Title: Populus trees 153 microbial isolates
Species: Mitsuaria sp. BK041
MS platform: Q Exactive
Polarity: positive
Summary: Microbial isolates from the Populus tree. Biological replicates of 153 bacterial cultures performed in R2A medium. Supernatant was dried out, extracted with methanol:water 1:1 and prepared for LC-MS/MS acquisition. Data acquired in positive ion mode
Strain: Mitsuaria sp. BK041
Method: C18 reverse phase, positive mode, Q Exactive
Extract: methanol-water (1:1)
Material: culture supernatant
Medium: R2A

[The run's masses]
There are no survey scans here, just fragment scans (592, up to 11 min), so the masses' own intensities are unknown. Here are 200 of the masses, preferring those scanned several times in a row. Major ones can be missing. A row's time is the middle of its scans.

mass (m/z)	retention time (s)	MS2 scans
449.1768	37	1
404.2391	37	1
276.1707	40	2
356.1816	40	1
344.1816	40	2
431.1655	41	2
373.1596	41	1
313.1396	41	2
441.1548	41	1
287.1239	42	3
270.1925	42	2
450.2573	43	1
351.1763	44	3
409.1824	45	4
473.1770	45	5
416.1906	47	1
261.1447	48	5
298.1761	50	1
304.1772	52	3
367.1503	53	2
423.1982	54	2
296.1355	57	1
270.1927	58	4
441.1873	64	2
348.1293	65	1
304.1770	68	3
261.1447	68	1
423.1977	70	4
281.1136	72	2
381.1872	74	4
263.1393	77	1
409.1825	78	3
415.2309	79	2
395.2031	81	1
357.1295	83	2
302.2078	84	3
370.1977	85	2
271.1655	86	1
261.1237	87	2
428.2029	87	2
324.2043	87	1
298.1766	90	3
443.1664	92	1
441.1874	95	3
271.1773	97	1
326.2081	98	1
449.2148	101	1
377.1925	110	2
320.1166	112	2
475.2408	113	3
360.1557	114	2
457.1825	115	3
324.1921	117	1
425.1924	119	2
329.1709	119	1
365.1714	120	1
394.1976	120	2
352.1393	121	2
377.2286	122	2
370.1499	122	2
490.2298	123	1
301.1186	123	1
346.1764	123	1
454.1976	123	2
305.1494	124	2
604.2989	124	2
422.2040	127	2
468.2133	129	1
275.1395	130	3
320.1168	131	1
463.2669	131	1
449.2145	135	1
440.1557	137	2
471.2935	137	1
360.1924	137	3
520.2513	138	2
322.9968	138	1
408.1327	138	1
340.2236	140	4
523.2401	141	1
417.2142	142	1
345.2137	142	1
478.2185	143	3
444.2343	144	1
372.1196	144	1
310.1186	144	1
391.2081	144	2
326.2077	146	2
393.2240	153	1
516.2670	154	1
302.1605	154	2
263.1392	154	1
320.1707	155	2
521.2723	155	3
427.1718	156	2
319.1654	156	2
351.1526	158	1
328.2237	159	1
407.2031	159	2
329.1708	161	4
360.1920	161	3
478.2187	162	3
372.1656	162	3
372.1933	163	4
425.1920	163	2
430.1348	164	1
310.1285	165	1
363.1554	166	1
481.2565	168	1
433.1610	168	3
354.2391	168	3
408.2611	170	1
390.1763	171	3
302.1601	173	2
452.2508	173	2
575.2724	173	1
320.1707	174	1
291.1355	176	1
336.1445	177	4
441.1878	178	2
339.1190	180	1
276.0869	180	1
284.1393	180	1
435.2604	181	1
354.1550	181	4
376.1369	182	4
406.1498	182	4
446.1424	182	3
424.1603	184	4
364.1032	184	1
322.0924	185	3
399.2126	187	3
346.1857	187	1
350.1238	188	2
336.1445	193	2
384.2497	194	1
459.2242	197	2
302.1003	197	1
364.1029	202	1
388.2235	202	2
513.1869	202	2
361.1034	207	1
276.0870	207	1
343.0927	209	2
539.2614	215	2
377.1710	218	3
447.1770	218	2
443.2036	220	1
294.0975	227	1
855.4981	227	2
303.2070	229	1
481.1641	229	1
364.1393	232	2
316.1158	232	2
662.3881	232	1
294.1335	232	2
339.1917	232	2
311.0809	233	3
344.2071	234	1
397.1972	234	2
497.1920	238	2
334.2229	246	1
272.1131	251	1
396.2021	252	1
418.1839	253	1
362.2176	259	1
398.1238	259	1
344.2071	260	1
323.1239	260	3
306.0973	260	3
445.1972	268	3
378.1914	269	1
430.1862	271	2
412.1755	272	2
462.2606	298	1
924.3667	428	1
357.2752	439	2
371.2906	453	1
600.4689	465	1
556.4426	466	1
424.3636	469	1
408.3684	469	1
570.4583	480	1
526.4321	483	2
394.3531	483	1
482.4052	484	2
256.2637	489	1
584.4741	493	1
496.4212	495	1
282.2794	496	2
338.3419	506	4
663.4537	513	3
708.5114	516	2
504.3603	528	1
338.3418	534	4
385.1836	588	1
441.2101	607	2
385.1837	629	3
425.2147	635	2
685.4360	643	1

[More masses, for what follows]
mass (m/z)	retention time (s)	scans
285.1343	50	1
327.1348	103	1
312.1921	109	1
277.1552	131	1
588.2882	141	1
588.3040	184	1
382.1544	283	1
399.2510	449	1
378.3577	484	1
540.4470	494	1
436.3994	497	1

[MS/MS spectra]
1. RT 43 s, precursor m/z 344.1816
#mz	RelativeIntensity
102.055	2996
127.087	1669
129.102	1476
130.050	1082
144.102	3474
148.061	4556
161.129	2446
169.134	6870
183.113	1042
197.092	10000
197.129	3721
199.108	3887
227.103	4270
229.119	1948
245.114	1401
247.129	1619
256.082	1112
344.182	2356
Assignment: Peaks explained: 227.103 C10H15N2O4+, 197.092 C9H13N2O3+, 169.134 C9H17N2O+, 148.061 C5H10NO4+. Tentatively Pro-Val-Glu, CC(C)C(NC(=O)C1CCCN1)C(=O)NC(CCC(=O)O)C(=O)O or a related isomer (C15H25N3O6, [M+H]+). Estimated probability 0.51.

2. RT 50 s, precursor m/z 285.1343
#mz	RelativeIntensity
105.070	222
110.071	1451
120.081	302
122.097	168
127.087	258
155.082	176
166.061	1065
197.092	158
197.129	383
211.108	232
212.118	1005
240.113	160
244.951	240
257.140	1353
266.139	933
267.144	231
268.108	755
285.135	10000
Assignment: Assigned ions: 257.140 C14H17N4O+, 166.061 C7H8N3O2+, 110.071 C5H8N3+. Tentatively CYCLO(-HIS-PHE), O=C1NC(Cc2cnc[nH]2)C(=O)NC1Cc1ccccc1 or a related isomer (C15H16N4O2, [M+H]+). Estimated probability 0.61.

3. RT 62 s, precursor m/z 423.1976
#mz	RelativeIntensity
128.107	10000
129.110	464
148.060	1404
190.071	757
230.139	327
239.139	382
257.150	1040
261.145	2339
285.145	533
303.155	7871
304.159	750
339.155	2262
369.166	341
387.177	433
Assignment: Peaks explained: 303.155 C13H23N2O6+, 128.107 C7H14NO+. Tentatively N-Fructosyl isoleucylglutamate, CCC(C)C(NCC1(O)OCC(O)C(O)C1O)C(=O)NC(CCC(=O)O)C(=O)O or a related isomer (C17H30N2O10, [M+H]+). Estimated probability 0.52.

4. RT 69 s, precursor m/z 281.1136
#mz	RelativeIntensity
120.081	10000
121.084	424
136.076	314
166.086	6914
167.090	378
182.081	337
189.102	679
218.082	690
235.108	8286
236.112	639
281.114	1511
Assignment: Losses: CH2O2 (formic acid (or H2O + CO)) to 235.108. Tentative: Asp-Phe (C13H16N2O5, [M+H]+), NC(CC(=O)O)C(O)=NC(Cc1ccccc1)C(=O)O, or a close isomer.

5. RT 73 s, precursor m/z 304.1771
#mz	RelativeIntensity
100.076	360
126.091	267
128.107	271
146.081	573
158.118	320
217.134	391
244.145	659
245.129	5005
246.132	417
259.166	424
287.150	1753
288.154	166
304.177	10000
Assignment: Fragments: 287.150 C15H19N4O2+, 245.129 C14H17N2O2+, 244.145 C14H18N3O+, 217.134 C13H17N2O+. Tentatively N=C(N)NCCCC1NC(=O)C(Cc2ccccc2)NC1=O or a related isomer (C15H21N5O2, [M+H]+). Estimated probability 0.65. Likely class: Carboxylic acids and derivatives.

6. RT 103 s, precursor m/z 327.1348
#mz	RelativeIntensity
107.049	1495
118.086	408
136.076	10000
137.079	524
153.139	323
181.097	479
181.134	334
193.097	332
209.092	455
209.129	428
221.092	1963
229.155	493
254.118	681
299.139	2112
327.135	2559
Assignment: Fragments: 299.139 C17H19N2O3+, 221.092 C11H13N2O3+, 136.076 C8H10NO+. Tentatively O=C1NC(Cc2ccc(O)cc2)C(=O)NC1Cc1ccc(O)cc1 or a related isomer (C18H18N2O4, [M+H]+). Estimated probability 0.68.

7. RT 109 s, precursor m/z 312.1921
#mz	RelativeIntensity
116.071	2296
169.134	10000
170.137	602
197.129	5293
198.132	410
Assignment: Peaks explained: 197.129 C10H17N2O2+, 169.134 C9H17N2O+. Tentatively Pro-Val-Pro, CC(C)C(NC(=O)C1CCCN1)C(=O)N1CCCC1C(=O)O or a related isomer (C15H25N3O4, [M+H]+). Estimated probability 0.52. Likely class: Carboxylic acids and derivatives.
Chance of each structure for C15H25N3O4 [M+H]+:
- Pro-Val-Pro, CC(C)C(NC(=O)C1CCCN1)C(=O)N1CCCC1C(=O)O, p=0.30
- Val-pro-pro, CC(C)C(N)C(=O)N1CCCC1C(=O)N1CCCC1C(=O)O, p=0.11
- something else, p=0.59

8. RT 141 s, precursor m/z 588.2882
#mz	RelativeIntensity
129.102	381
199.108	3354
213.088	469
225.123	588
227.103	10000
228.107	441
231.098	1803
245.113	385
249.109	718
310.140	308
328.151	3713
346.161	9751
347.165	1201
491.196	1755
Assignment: Assigned ions: 346.161 C14H24N3O7+, 328.151 C14H22N3O6+, 227.103 C10H15N2O4+, 199.108 C9H15N2O3+. Tentatively CC(C)CC(N)C(=O)N1CCCC1C(=O)NC(CCC(=O)O)C(=O)NC(C(=O)NC(CCC(=O)O)C(=O)O)C(C)O or a related isomer (C25H41N5O11, [M+H]+). Estimated probability 0.51. Likely class: Polypeptides.

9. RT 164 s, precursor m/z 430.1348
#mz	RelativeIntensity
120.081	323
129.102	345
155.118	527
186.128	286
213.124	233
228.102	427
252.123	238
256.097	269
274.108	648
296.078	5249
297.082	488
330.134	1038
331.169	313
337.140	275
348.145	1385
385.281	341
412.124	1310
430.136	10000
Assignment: Tentatively O=c1[nH]c(=O)c2nc(-c3c[nH]c4ccccc34)c(=O)n(CC(O)C(O)C(O)CO)c2[nH]1 (C19H19N5O7, [M+H]+). Estimated probability 0.54. Likely class: Pteridines and derivatives. A better scan would help confirm this.
Chance of each structure for C19H19N5O7 [M+H]+:
- O=c1[nH]c(=O)c2nc(-c3c[nH]c4ccccc34)c(=O)n(CC(O)C(O)C(O)CO)c2[nH]1, p=0.54
- something else, p=0.46

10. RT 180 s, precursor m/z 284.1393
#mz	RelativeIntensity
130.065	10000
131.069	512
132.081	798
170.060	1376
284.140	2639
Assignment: Diagnostic: 130.065 indolylmethyl (quinolinium). Putatively cyclo(L-Trp-L-Pro) (C16H17N3O2, [M+H]+): O=C1NC(Cc2c[nH]c3ccccc23)C(=O)N2CCCC12. (Organic acids and derivatives / Carboxylic acids and derivatives)

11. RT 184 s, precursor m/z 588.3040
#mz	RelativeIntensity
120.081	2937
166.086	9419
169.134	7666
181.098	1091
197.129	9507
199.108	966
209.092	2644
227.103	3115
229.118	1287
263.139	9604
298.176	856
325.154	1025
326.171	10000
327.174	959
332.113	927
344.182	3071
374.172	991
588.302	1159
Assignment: Assigned ions: 326.171 C15H24N3O5+, 263.139 C14H19N2O3+. Likely CC(C)C(NC(=O)C1CCCN1)C(=O)NC(CCC(=O)O)C(=O)N1CCCC1C(=O)NC(Cc1ccccc1)C(=O)O or a close isomer (C29H41N5O8, [M+H]+). Estimated probability 0.78. Likely class: Polypeptides.

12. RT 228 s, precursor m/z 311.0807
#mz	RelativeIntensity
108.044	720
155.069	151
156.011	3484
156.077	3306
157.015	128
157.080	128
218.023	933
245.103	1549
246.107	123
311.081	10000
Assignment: Assigned ions: 245.103 C12H13N4O2+, 218.023 C6H8N3O4S+, 156.077 C6H10N3O2+, 156.011 C6H6NO2S+. C12H14N4O4S, seen as [M+H]+. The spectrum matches Sulfadimethoxine, c1cc(N)ccc1S(=O)(=O)Nc1cc(OC)nc(OC)n1 (MSI level 2).

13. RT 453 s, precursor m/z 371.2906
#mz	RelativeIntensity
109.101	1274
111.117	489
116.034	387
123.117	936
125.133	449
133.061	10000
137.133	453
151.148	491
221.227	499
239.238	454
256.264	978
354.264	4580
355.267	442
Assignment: Losses: H3N (ammonia) to 354.264. Level 3: C20H38N2O4 | [M+H]+ | CCCCCCCCCCCCCCCC(=O)NC(CC(N)=O)C(=O)O or isomer The spectrum does not place double bonds or branches.

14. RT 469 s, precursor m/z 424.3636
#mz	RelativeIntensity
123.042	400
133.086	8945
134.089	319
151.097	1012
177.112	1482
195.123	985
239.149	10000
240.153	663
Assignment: Fragments: 239.149 C10H23O6+, 151.097 C6H15O4+. Likely Laureth-5, CCCCCCCCCCCCOCCOCCOCCOCCOCCO or a close isomer (C22H46O6, [M+NH4]+). Estimated probability 0.79. Likely class: Organooxygen compounds.
Chance of each structure for C22H46O6 [M+NH4]+:
- Laureth-5, CCCCCCCCCCCCOCCOCCOCCOCCOCCO, p=0.44
- CCCCCCCCCCC(C)OCCOCCOCCOCCOCCO, p=0.17
- CCCCCCCCCC(CC)OCCOCCOCCOCCOCCO, p=0.04
- CCCCCCCC(CCCC)OCCOCCOCCOCCOCCO, p=0.03
- something else, p=0.32

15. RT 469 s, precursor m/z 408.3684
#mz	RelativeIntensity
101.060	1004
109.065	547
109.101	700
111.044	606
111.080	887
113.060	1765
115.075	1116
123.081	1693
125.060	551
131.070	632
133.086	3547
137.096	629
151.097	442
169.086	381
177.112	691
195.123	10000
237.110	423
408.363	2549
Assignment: Assigned product ions: 195.123 C8H19O5+, 113.060 C6H9O2+. Tentatively 2-[2-[2-(2-tetradecoxyethoxy)ethoxy]ethoxy]ethanol, CCCCCCCCCCCCCCOCCOCCOCCOCCO or a related isomer (C22H46O5, [M+NH4]+). Estimated probability 0.67.

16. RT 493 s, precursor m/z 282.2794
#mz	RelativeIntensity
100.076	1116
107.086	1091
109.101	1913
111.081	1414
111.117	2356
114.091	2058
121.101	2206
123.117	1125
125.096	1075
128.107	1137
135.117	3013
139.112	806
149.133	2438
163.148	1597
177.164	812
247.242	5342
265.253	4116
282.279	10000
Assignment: Fragment formulas: 265.253 C18H33O+, 247.242 C18H31+, 135.117 C10H15+. Tentatively the lipid FA 18:1 amide (C18H35NO, [M+H]+). Estimated probability 0.52.

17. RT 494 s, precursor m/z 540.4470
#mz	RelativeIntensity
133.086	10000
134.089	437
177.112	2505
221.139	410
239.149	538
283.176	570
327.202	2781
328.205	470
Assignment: Fragments: 327.202 C14H31O8+, 283.176 C12H27O7+. Tentatively CCCCCCCCCCCCCCOCCOCCOCCOCCOCCOCCOCCO or a related isomer (C28H58O8, [M+NH4]+). Estimated probability 0.51. Likely class: Organooxygen compounds.

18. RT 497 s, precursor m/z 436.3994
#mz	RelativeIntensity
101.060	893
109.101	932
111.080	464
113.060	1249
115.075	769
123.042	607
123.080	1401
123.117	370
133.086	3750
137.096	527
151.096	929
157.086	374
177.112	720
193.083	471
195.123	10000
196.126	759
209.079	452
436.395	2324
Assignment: Fragments: 195.123 C8H19O5+, 123.080 C8H11O+. Tentatively 2-[2-[2-(2-hexadecoxyethoxy)ethoxy]ethoxy]ethanol, CCCCCCCCCCCCCCCCOCCOCCOCCOCCO or a related isomer (C24H50O5, [M+NH4]+). Estimated probability 0.67. Likely class: Organooxygen compounds.

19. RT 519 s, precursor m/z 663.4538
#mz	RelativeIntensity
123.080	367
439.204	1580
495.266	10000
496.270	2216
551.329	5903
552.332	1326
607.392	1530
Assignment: Assigned product ions: 551.329 C34H48O4P+, 495.266 C30H40O4P+, 439.204 C26H32O4P+. [M+H]+ of C42H63O4P, probably Tris(2,4-di-tert-butylphenyl)phosphate, CC(C)(C)c1ccc(OP(=O)(Oc2ccc(C(C)(C)C)cc2C(C)(C)C)Oc2ccc(C(C)(C)C)cc2C(C)(C)C)c(C(C)(C)C)c1. Estimated probability 0.83.
Chance of each structure for C42H63O4P [M+H]+:
- Tris(2,4-di-tert-butylphenyl)phosphate, CC(C)(C)c1ccc(OP(=O)(Oc2ccc(C(C)(C)C)cc2C(C)(C)C)Oc2ccc(C(C)(C)C)cc2C(C)(C)C)c(C(C)(C)C)c1, p=0.83
- something else, p=0.17

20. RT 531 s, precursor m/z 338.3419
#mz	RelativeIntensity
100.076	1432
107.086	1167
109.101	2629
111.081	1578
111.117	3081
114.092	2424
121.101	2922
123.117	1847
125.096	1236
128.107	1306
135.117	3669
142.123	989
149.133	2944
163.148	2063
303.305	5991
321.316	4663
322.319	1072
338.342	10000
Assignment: Neutral losses: H3N (ammonia) to 321.316. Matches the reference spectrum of FA 22:1 amide: C22H43NO, ion [M+H]+.

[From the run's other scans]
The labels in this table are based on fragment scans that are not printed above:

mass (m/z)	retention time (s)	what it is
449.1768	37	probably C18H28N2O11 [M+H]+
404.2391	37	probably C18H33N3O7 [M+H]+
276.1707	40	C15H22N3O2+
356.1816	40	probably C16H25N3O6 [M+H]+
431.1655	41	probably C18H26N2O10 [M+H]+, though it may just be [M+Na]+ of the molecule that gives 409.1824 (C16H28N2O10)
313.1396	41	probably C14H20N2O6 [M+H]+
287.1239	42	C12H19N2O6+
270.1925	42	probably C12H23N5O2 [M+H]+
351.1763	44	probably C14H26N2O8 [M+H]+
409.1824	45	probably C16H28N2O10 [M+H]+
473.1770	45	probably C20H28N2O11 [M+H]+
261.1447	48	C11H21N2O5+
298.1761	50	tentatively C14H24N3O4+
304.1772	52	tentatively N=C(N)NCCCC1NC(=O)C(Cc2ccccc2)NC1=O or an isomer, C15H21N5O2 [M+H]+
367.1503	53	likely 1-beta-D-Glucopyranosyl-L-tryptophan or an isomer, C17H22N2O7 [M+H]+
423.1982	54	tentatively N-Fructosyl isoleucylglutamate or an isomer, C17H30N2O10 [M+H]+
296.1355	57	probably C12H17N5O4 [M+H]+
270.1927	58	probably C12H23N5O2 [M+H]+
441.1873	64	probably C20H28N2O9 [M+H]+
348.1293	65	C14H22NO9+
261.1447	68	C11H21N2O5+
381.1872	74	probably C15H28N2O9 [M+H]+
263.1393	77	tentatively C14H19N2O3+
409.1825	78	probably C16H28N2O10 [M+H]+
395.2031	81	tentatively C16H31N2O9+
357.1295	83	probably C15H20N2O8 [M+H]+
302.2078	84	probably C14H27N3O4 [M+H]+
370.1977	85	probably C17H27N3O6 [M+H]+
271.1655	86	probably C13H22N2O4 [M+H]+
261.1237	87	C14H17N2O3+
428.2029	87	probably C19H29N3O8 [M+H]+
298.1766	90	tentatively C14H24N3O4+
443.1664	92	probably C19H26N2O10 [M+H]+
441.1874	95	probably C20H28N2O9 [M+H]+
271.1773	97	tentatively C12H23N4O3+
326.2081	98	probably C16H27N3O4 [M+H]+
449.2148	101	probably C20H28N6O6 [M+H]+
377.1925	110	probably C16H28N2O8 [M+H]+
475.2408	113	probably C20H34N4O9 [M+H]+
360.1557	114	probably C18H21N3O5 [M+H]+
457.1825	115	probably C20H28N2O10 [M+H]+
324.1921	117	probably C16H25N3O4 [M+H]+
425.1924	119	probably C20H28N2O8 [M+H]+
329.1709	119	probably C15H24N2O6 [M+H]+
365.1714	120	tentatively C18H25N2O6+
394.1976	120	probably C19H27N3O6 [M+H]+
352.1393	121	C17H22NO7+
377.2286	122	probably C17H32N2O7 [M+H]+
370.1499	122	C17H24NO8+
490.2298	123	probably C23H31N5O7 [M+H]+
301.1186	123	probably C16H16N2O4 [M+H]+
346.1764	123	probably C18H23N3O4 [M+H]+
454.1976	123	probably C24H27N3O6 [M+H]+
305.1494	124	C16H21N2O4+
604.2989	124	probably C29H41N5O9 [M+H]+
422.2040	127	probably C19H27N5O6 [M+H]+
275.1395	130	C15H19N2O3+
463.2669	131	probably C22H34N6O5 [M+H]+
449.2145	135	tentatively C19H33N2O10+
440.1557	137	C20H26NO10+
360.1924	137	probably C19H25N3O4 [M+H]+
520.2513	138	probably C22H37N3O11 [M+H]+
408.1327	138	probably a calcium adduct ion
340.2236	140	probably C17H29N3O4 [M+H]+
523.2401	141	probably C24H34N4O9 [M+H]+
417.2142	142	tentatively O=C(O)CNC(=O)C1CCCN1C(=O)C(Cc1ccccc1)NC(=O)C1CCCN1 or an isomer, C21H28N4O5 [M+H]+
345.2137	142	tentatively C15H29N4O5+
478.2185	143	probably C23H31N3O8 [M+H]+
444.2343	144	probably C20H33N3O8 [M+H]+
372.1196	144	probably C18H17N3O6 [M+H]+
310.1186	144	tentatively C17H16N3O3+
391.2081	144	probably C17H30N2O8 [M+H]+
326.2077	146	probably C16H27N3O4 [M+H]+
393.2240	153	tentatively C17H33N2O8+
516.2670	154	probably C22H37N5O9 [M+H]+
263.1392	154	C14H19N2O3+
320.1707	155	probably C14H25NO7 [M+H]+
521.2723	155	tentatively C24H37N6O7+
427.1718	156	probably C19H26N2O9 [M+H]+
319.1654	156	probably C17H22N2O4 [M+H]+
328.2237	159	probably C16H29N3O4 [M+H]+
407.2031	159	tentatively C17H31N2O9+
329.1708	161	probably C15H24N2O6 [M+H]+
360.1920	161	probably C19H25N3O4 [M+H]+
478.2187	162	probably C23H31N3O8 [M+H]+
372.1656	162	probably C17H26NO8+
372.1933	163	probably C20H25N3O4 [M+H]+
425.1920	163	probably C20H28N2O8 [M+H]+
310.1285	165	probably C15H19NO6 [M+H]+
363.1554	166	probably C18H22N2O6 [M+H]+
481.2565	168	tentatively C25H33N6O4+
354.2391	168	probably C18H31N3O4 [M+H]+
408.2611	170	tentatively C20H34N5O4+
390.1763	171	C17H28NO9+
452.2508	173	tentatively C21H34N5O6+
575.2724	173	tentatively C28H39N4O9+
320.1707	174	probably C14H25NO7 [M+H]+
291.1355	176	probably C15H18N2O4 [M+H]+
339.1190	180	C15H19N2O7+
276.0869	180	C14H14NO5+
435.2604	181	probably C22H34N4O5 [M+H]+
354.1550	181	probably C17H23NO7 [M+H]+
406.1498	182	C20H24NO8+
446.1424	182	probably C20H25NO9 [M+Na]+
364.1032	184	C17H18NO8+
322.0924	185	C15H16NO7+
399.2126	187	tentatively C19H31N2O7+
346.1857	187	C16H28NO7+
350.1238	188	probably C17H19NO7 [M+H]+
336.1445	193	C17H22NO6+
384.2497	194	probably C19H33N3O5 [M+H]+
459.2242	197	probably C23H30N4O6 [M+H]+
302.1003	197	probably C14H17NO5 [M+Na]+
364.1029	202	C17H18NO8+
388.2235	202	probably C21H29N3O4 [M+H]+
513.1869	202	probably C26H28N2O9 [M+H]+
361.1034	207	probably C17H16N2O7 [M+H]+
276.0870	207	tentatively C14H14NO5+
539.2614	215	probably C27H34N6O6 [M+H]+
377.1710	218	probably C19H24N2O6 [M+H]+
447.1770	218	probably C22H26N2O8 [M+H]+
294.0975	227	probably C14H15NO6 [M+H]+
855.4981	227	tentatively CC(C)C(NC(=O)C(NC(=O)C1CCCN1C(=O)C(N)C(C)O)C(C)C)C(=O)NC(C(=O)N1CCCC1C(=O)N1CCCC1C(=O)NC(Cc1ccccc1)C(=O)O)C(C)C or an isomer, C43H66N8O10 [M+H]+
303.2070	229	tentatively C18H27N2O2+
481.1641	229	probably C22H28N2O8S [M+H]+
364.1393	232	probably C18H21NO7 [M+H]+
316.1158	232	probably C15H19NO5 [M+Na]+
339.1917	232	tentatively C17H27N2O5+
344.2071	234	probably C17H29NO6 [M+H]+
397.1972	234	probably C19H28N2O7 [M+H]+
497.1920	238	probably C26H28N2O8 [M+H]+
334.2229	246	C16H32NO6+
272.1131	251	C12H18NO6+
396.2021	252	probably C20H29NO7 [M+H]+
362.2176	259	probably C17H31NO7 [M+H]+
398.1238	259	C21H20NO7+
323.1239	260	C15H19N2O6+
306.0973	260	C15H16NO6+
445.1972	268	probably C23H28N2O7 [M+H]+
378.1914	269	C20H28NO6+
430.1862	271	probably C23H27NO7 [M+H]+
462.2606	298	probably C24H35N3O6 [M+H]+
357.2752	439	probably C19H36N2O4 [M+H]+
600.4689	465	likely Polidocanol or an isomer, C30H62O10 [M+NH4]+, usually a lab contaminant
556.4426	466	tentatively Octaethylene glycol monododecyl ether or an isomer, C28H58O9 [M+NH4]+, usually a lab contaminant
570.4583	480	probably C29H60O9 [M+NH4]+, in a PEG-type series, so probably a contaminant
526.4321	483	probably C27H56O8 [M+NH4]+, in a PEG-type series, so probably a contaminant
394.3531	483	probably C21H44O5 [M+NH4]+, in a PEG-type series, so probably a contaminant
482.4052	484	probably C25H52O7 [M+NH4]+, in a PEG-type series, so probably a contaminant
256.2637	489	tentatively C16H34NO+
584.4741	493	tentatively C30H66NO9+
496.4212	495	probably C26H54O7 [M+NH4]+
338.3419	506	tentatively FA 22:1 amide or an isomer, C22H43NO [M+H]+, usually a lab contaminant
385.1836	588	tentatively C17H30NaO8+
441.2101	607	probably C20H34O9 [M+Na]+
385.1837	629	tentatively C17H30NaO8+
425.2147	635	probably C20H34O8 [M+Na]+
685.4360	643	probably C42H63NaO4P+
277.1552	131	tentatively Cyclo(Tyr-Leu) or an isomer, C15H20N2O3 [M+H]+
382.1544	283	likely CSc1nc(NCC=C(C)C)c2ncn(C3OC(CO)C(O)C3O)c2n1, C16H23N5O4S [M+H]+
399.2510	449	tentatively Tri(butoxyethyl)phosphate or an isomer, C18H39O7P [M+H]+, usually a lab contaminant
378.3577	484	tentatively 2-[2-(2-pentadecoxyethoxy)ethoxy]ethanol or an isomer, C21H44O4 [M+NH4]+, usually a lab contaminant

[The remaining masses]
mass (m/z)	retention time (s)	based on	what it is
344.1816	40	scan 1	tentatively Pro-Val-Glu or an isomer, C15H25N3O6 [M+H]+
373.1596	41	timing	probably [M+Na]+ of the molecule that gives 351.1763 (C14H26N2O8)
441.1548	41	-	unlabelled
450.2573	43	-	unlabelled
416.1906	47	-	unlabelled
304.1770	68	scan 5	tentatively N=C(N)NCCCC1NC(=O)C(Cc2ccccc2)NC1=O or an isomer, C15H21N5O2 [M+H]+
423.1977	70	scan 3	tentatively N-Fructosyl isoleucylglutamate or an isomer, C17H30N2O10 [M+H]+
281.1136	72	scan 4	tentatively Asp-Phe or an isomer, C13H16N2O5 [M+H]+
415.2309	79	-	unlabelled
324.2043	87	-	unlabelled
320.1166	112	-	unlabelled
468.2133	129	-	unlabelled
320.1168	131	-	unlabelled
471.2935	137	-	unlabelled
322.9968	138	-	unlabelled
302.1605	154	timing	probably [M+H-H2O]+ of the molecule that gives 320.1707 (C14H25NO7)
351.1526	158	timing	probably [M+Na]+ of the molecule that gives 329.1708 (C15H24N2O6)
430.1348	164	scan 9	tentatively O=c1[nH]c(=O)c2nc(-c3c[nH]c4ccccc34)c(=O)n(CC(O)C(O)C(O)CO)c2[nH]1, C19H19N5O7 [M+H]+
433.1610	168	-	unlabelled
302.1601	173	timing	probably [M+H-H2O]+ of the molecule that gives 320.1707 (C14H25NO7)
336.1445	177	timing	probably [M+H-H2O]+ of the molecule that gives 354.1550 (C17H23NO7)
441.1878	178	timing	probably [M+NH4]+ of the molecule that gives 446.1424 (C20H25NO9)
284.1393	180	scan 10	putatively cyclo(L-Trp-L-Pro), C16H17N3O2 [M+H]+
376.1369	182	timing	probably [M+Na]+ of the molecule that gives 354.1550 (C17H23NO7)
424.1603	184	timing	probably [M+H]+ of the molecule that gives 446.1424 (C20H25NO9)
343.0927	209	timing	probably [M+H-H2O]+ of the molecule that gives 361.1034 (C17H16N2O7)
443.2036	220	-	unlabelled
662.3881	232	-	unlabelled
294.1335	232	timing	probably [M+H]+ of the molecule that gives 316.1158 (C15H19NO5)
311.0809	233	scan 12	putatively Sulfadimethoxine, C12H14N4O4S [M+H]+, often an added standard
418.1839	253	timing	probably [M+Na]+ of the molecule that gives 396.2021 (C20H29NO7)
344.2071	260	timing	probably [M+H-H2O]+ of the molecule that gives 362.2176 (C17H31NO7)
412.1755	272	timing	probably [M+H-H2O]+ of the molecule that gives 430.1862 (C23H27NO7)
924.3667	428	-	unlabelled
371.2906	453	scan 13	tentatively CCCCCCCCCCCCCCCC(=O)NC(CC(N)=O)C(=O)O or an isomer, C20H38N2O4 [M+H]+
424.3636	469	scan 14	likely Laureth-5 or an isomer, C22H46O6 [M+NH4]+, usually a lab contaminant
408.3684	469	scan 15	tentatively 2-[2-[2-(2-tetradecoxyethoxy)ethoxy]ethoxy]ethanol or an isomer, C22H46O5 [M+NH4]+, usually a lab contaminant
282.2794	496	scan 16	tentatively FA 18:1 amide, C18H35NO [M+H]+, usually a lab contaminant
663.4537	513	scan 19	likely Tris(2,4-di-tert-butylphenyl)phosphate, C42H63O4P [M+H]+, usually a lab contaminant
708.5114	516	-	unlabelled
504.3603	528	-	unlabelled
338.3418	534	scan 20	putatively FA 22:1 amide, C22H43NO [M+H]+, usually a lab contaminant
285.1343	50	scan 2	tentatively CYCLO(-HIS-PHE) or an isomer, C15H16N4O2 [M+H]+
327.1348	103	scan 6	tentatively O=C1NC(Cc2ccc(O)cc2)C(=O)NC1Cc1ccc(O)cc1 or an isomer, C18H18N2O4 [M+H]+
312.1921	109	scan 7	tentatively Pro-Val-Pro or an isomer, C15H25N3O4 [M+H]+
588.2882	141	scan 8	tentatively CC(C)CC(N)C(=O)N1CCCC1C(=O)NC(CCC(=O)O)C(=O)NC(C(=O)NC(CCC(=O)O)C(=O)O)C(C)O or an isomer, C25H41N5O11 [M+H]+
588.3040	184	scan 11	likely CC(C)C(NC(=O)C1CCCN1)C(=O)NC(CCC(=O)O)C(=O)N1CCCC1C(=O)NC(Cc1ccccc1)C(=O)O or an isomer, C29H41N5O8 [M+H]+
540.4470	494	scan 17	tentatively CCCCCCCCCCCCCCOCCOCCOCCOCCOCCOCCOCCO or an isomer, C28H58O8 [M+NH4]+, usually a lab contaminant
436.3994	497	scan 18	tentatively 2-[2-[2-(2-hexadecoxyethoxy)ethoxy]ethoxy]ethanol or an isomer, C24H50O5 [M+NH4]+, usually a lab contaminant

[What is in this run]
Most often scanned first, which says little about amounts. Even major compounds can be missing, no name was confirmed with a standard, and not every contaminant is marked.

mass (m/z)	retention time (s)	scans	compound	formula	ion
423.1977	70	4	tentatively N-Fructosyl isoleucylglutamate or an isomer	C17H30N2O10	[M+H]+
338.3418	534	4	putatively FA 22:1 amide, usually a lab contaminant	C22H43NO	[M+H]+
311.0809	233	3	putatively Sulfadimethoxine, often an added standard	C12H14N4O4S	[M+H]+
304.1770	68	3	tentatively N=C(N)NCCCC1NC(=O)C(Cc2ccccc2)NC1=O or an isomer	C15H21N5O2	[M+H]+
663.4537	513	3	likely Tris(2,4-di-tert-butylphenyl)phosphate, usually a lab contaminant	C42H63O4P	[M+H]+
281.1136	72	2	tentatively Asp-Phe or an isomer	C13H16N2O5	[M+H]+
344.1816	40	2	tentatively Pro-Val-Glu or an isomer	C15H25N3O6	[M+H]+
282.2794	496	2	tentatively FA 18:1 amide, usually a lab contaminant	C18H35NO	[M+H]+
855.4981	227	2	tentatively CC(C)C(NC(=O)C(NC(=O)C1CCCN1C(=O)C(N)C(C)O)C(C)C)C(=O)NC(C(=O)N1CCCC1C(=O)N1CCCC1C(=O)NC(Cc1ccccc1)C(=O)O)C(C)C or an isomer	C43H66N8O10	[M+H]+
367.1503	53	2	likely 1-beta-D-Glucopyranosyl-L-tryptophan or an isomer	C17H22N2O7	[M+H]+
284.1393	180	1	putatively cyclo(L-Trp-L-Pro)	C16H17N3O2	[M+H]+
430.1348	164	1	tentatively O=c1[nH]c(=O)c2nc(-c3c[nH]c4ccccc34)c(=O)n(CC(O)C(O)C(O)CO)c2[nH]1	C19H19N5O7	[M+H]+
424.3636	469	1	likely Laureth-5 or an isomer, usually a lab contaminant	C22H46O6	[M+NH4]+
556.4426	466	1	tentatively Octaethylene glycol monododecyl ether or an isomer, usually a lab contaminant	C28H58O9	[M+NH4]+
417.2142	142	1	tentatively O=C(O)CNC(=O)C1CCCN1C(=O)C(Cc1ccccc1)NC(=O)C1CCCN1 or an isomer	C21H28N4O5	[M+H]+
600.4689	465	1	likely Polidocanol or an isomer, usually a lab contaminant	C30H62O10	[M+NH4]+
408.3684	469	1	tentatively 2-[2-[2-(2-tetradecoxyethoxy)ethoxy]ethoxy]ethanol or an isomer, usually a lab contaminant	C22H46O5	[M+NH4]+
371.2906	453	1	tentatively CCCCCCCCCCCCCCCC(=O)NC(CC(N)=O)C(=O)O or an isomer	C20H38N2O4	[M+H]+
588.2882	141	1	tentatively CC(C)CC(N)C(=O)N1CCCC1C(=O)NC(CCC(=O)O)C(=O)NC(C(=O)NC(CCC(=O)O)C(=O)O)C(C)O or an isomer	C25H41N5O11	[M+H]+
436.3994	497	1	tentatively 2-[2-[2-(2-hexadecoxyethoxy)ethoxy]ethoxy]ethanol or an isomer, usually a lab contaminant	C24H50O5	[M+NH4]+
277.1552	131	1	tentatively Cyclo(Tyr-Leu) or an isomer	C15H20N2O3	[M+H]+
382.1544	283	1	likely CSc1nc(NCC=C(C)C)c2ncn(C3OC(CO)C(O)C3O)c2n1	C16H23N5O4S	[M+H]+
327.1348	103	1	tentatively O=C1NC(Cc2ccc(O)cc2)C(=O)NC1Cc1ccc(O)cc1 or an isomer	C18H18N2O4	[M+H]+
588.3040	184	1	likely CC(C)C(NC(=O)C1CCCN1)C(=O)NC(CCC(=O)O)C(=O)N1CCCC1C(=O)NC(Cc1ccccc1)C(=O)O or an isomer	C29H41N5O8	[M+H]+
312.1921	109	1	tentatively Pro-Val-Pro or an isomer	C15H25N3O4	[M+H]+
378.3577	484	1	tentatively 2-[2-(2-pentadecoxyethoxy)ethoxy]ethanol or an isomer, usually a lab contaminant	C21H44O4	[M+NH4]+
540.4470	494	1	tentatively CCCCCCCCCCCCCCOCCOCCOCCOCCOCCOCCOCCO or an isomer, usually a lab contaminant	C28H58O8	[M+NH4]+
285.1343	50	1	tentatively CYCLO(-HIS-PHE) or an isomer	C15H16N4O2	[M+H]+
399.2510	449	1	tentatively Tri(butoxyethyl)phosphate or an isomer, usually a lab contaminant	C18H39O7P	[M+H]+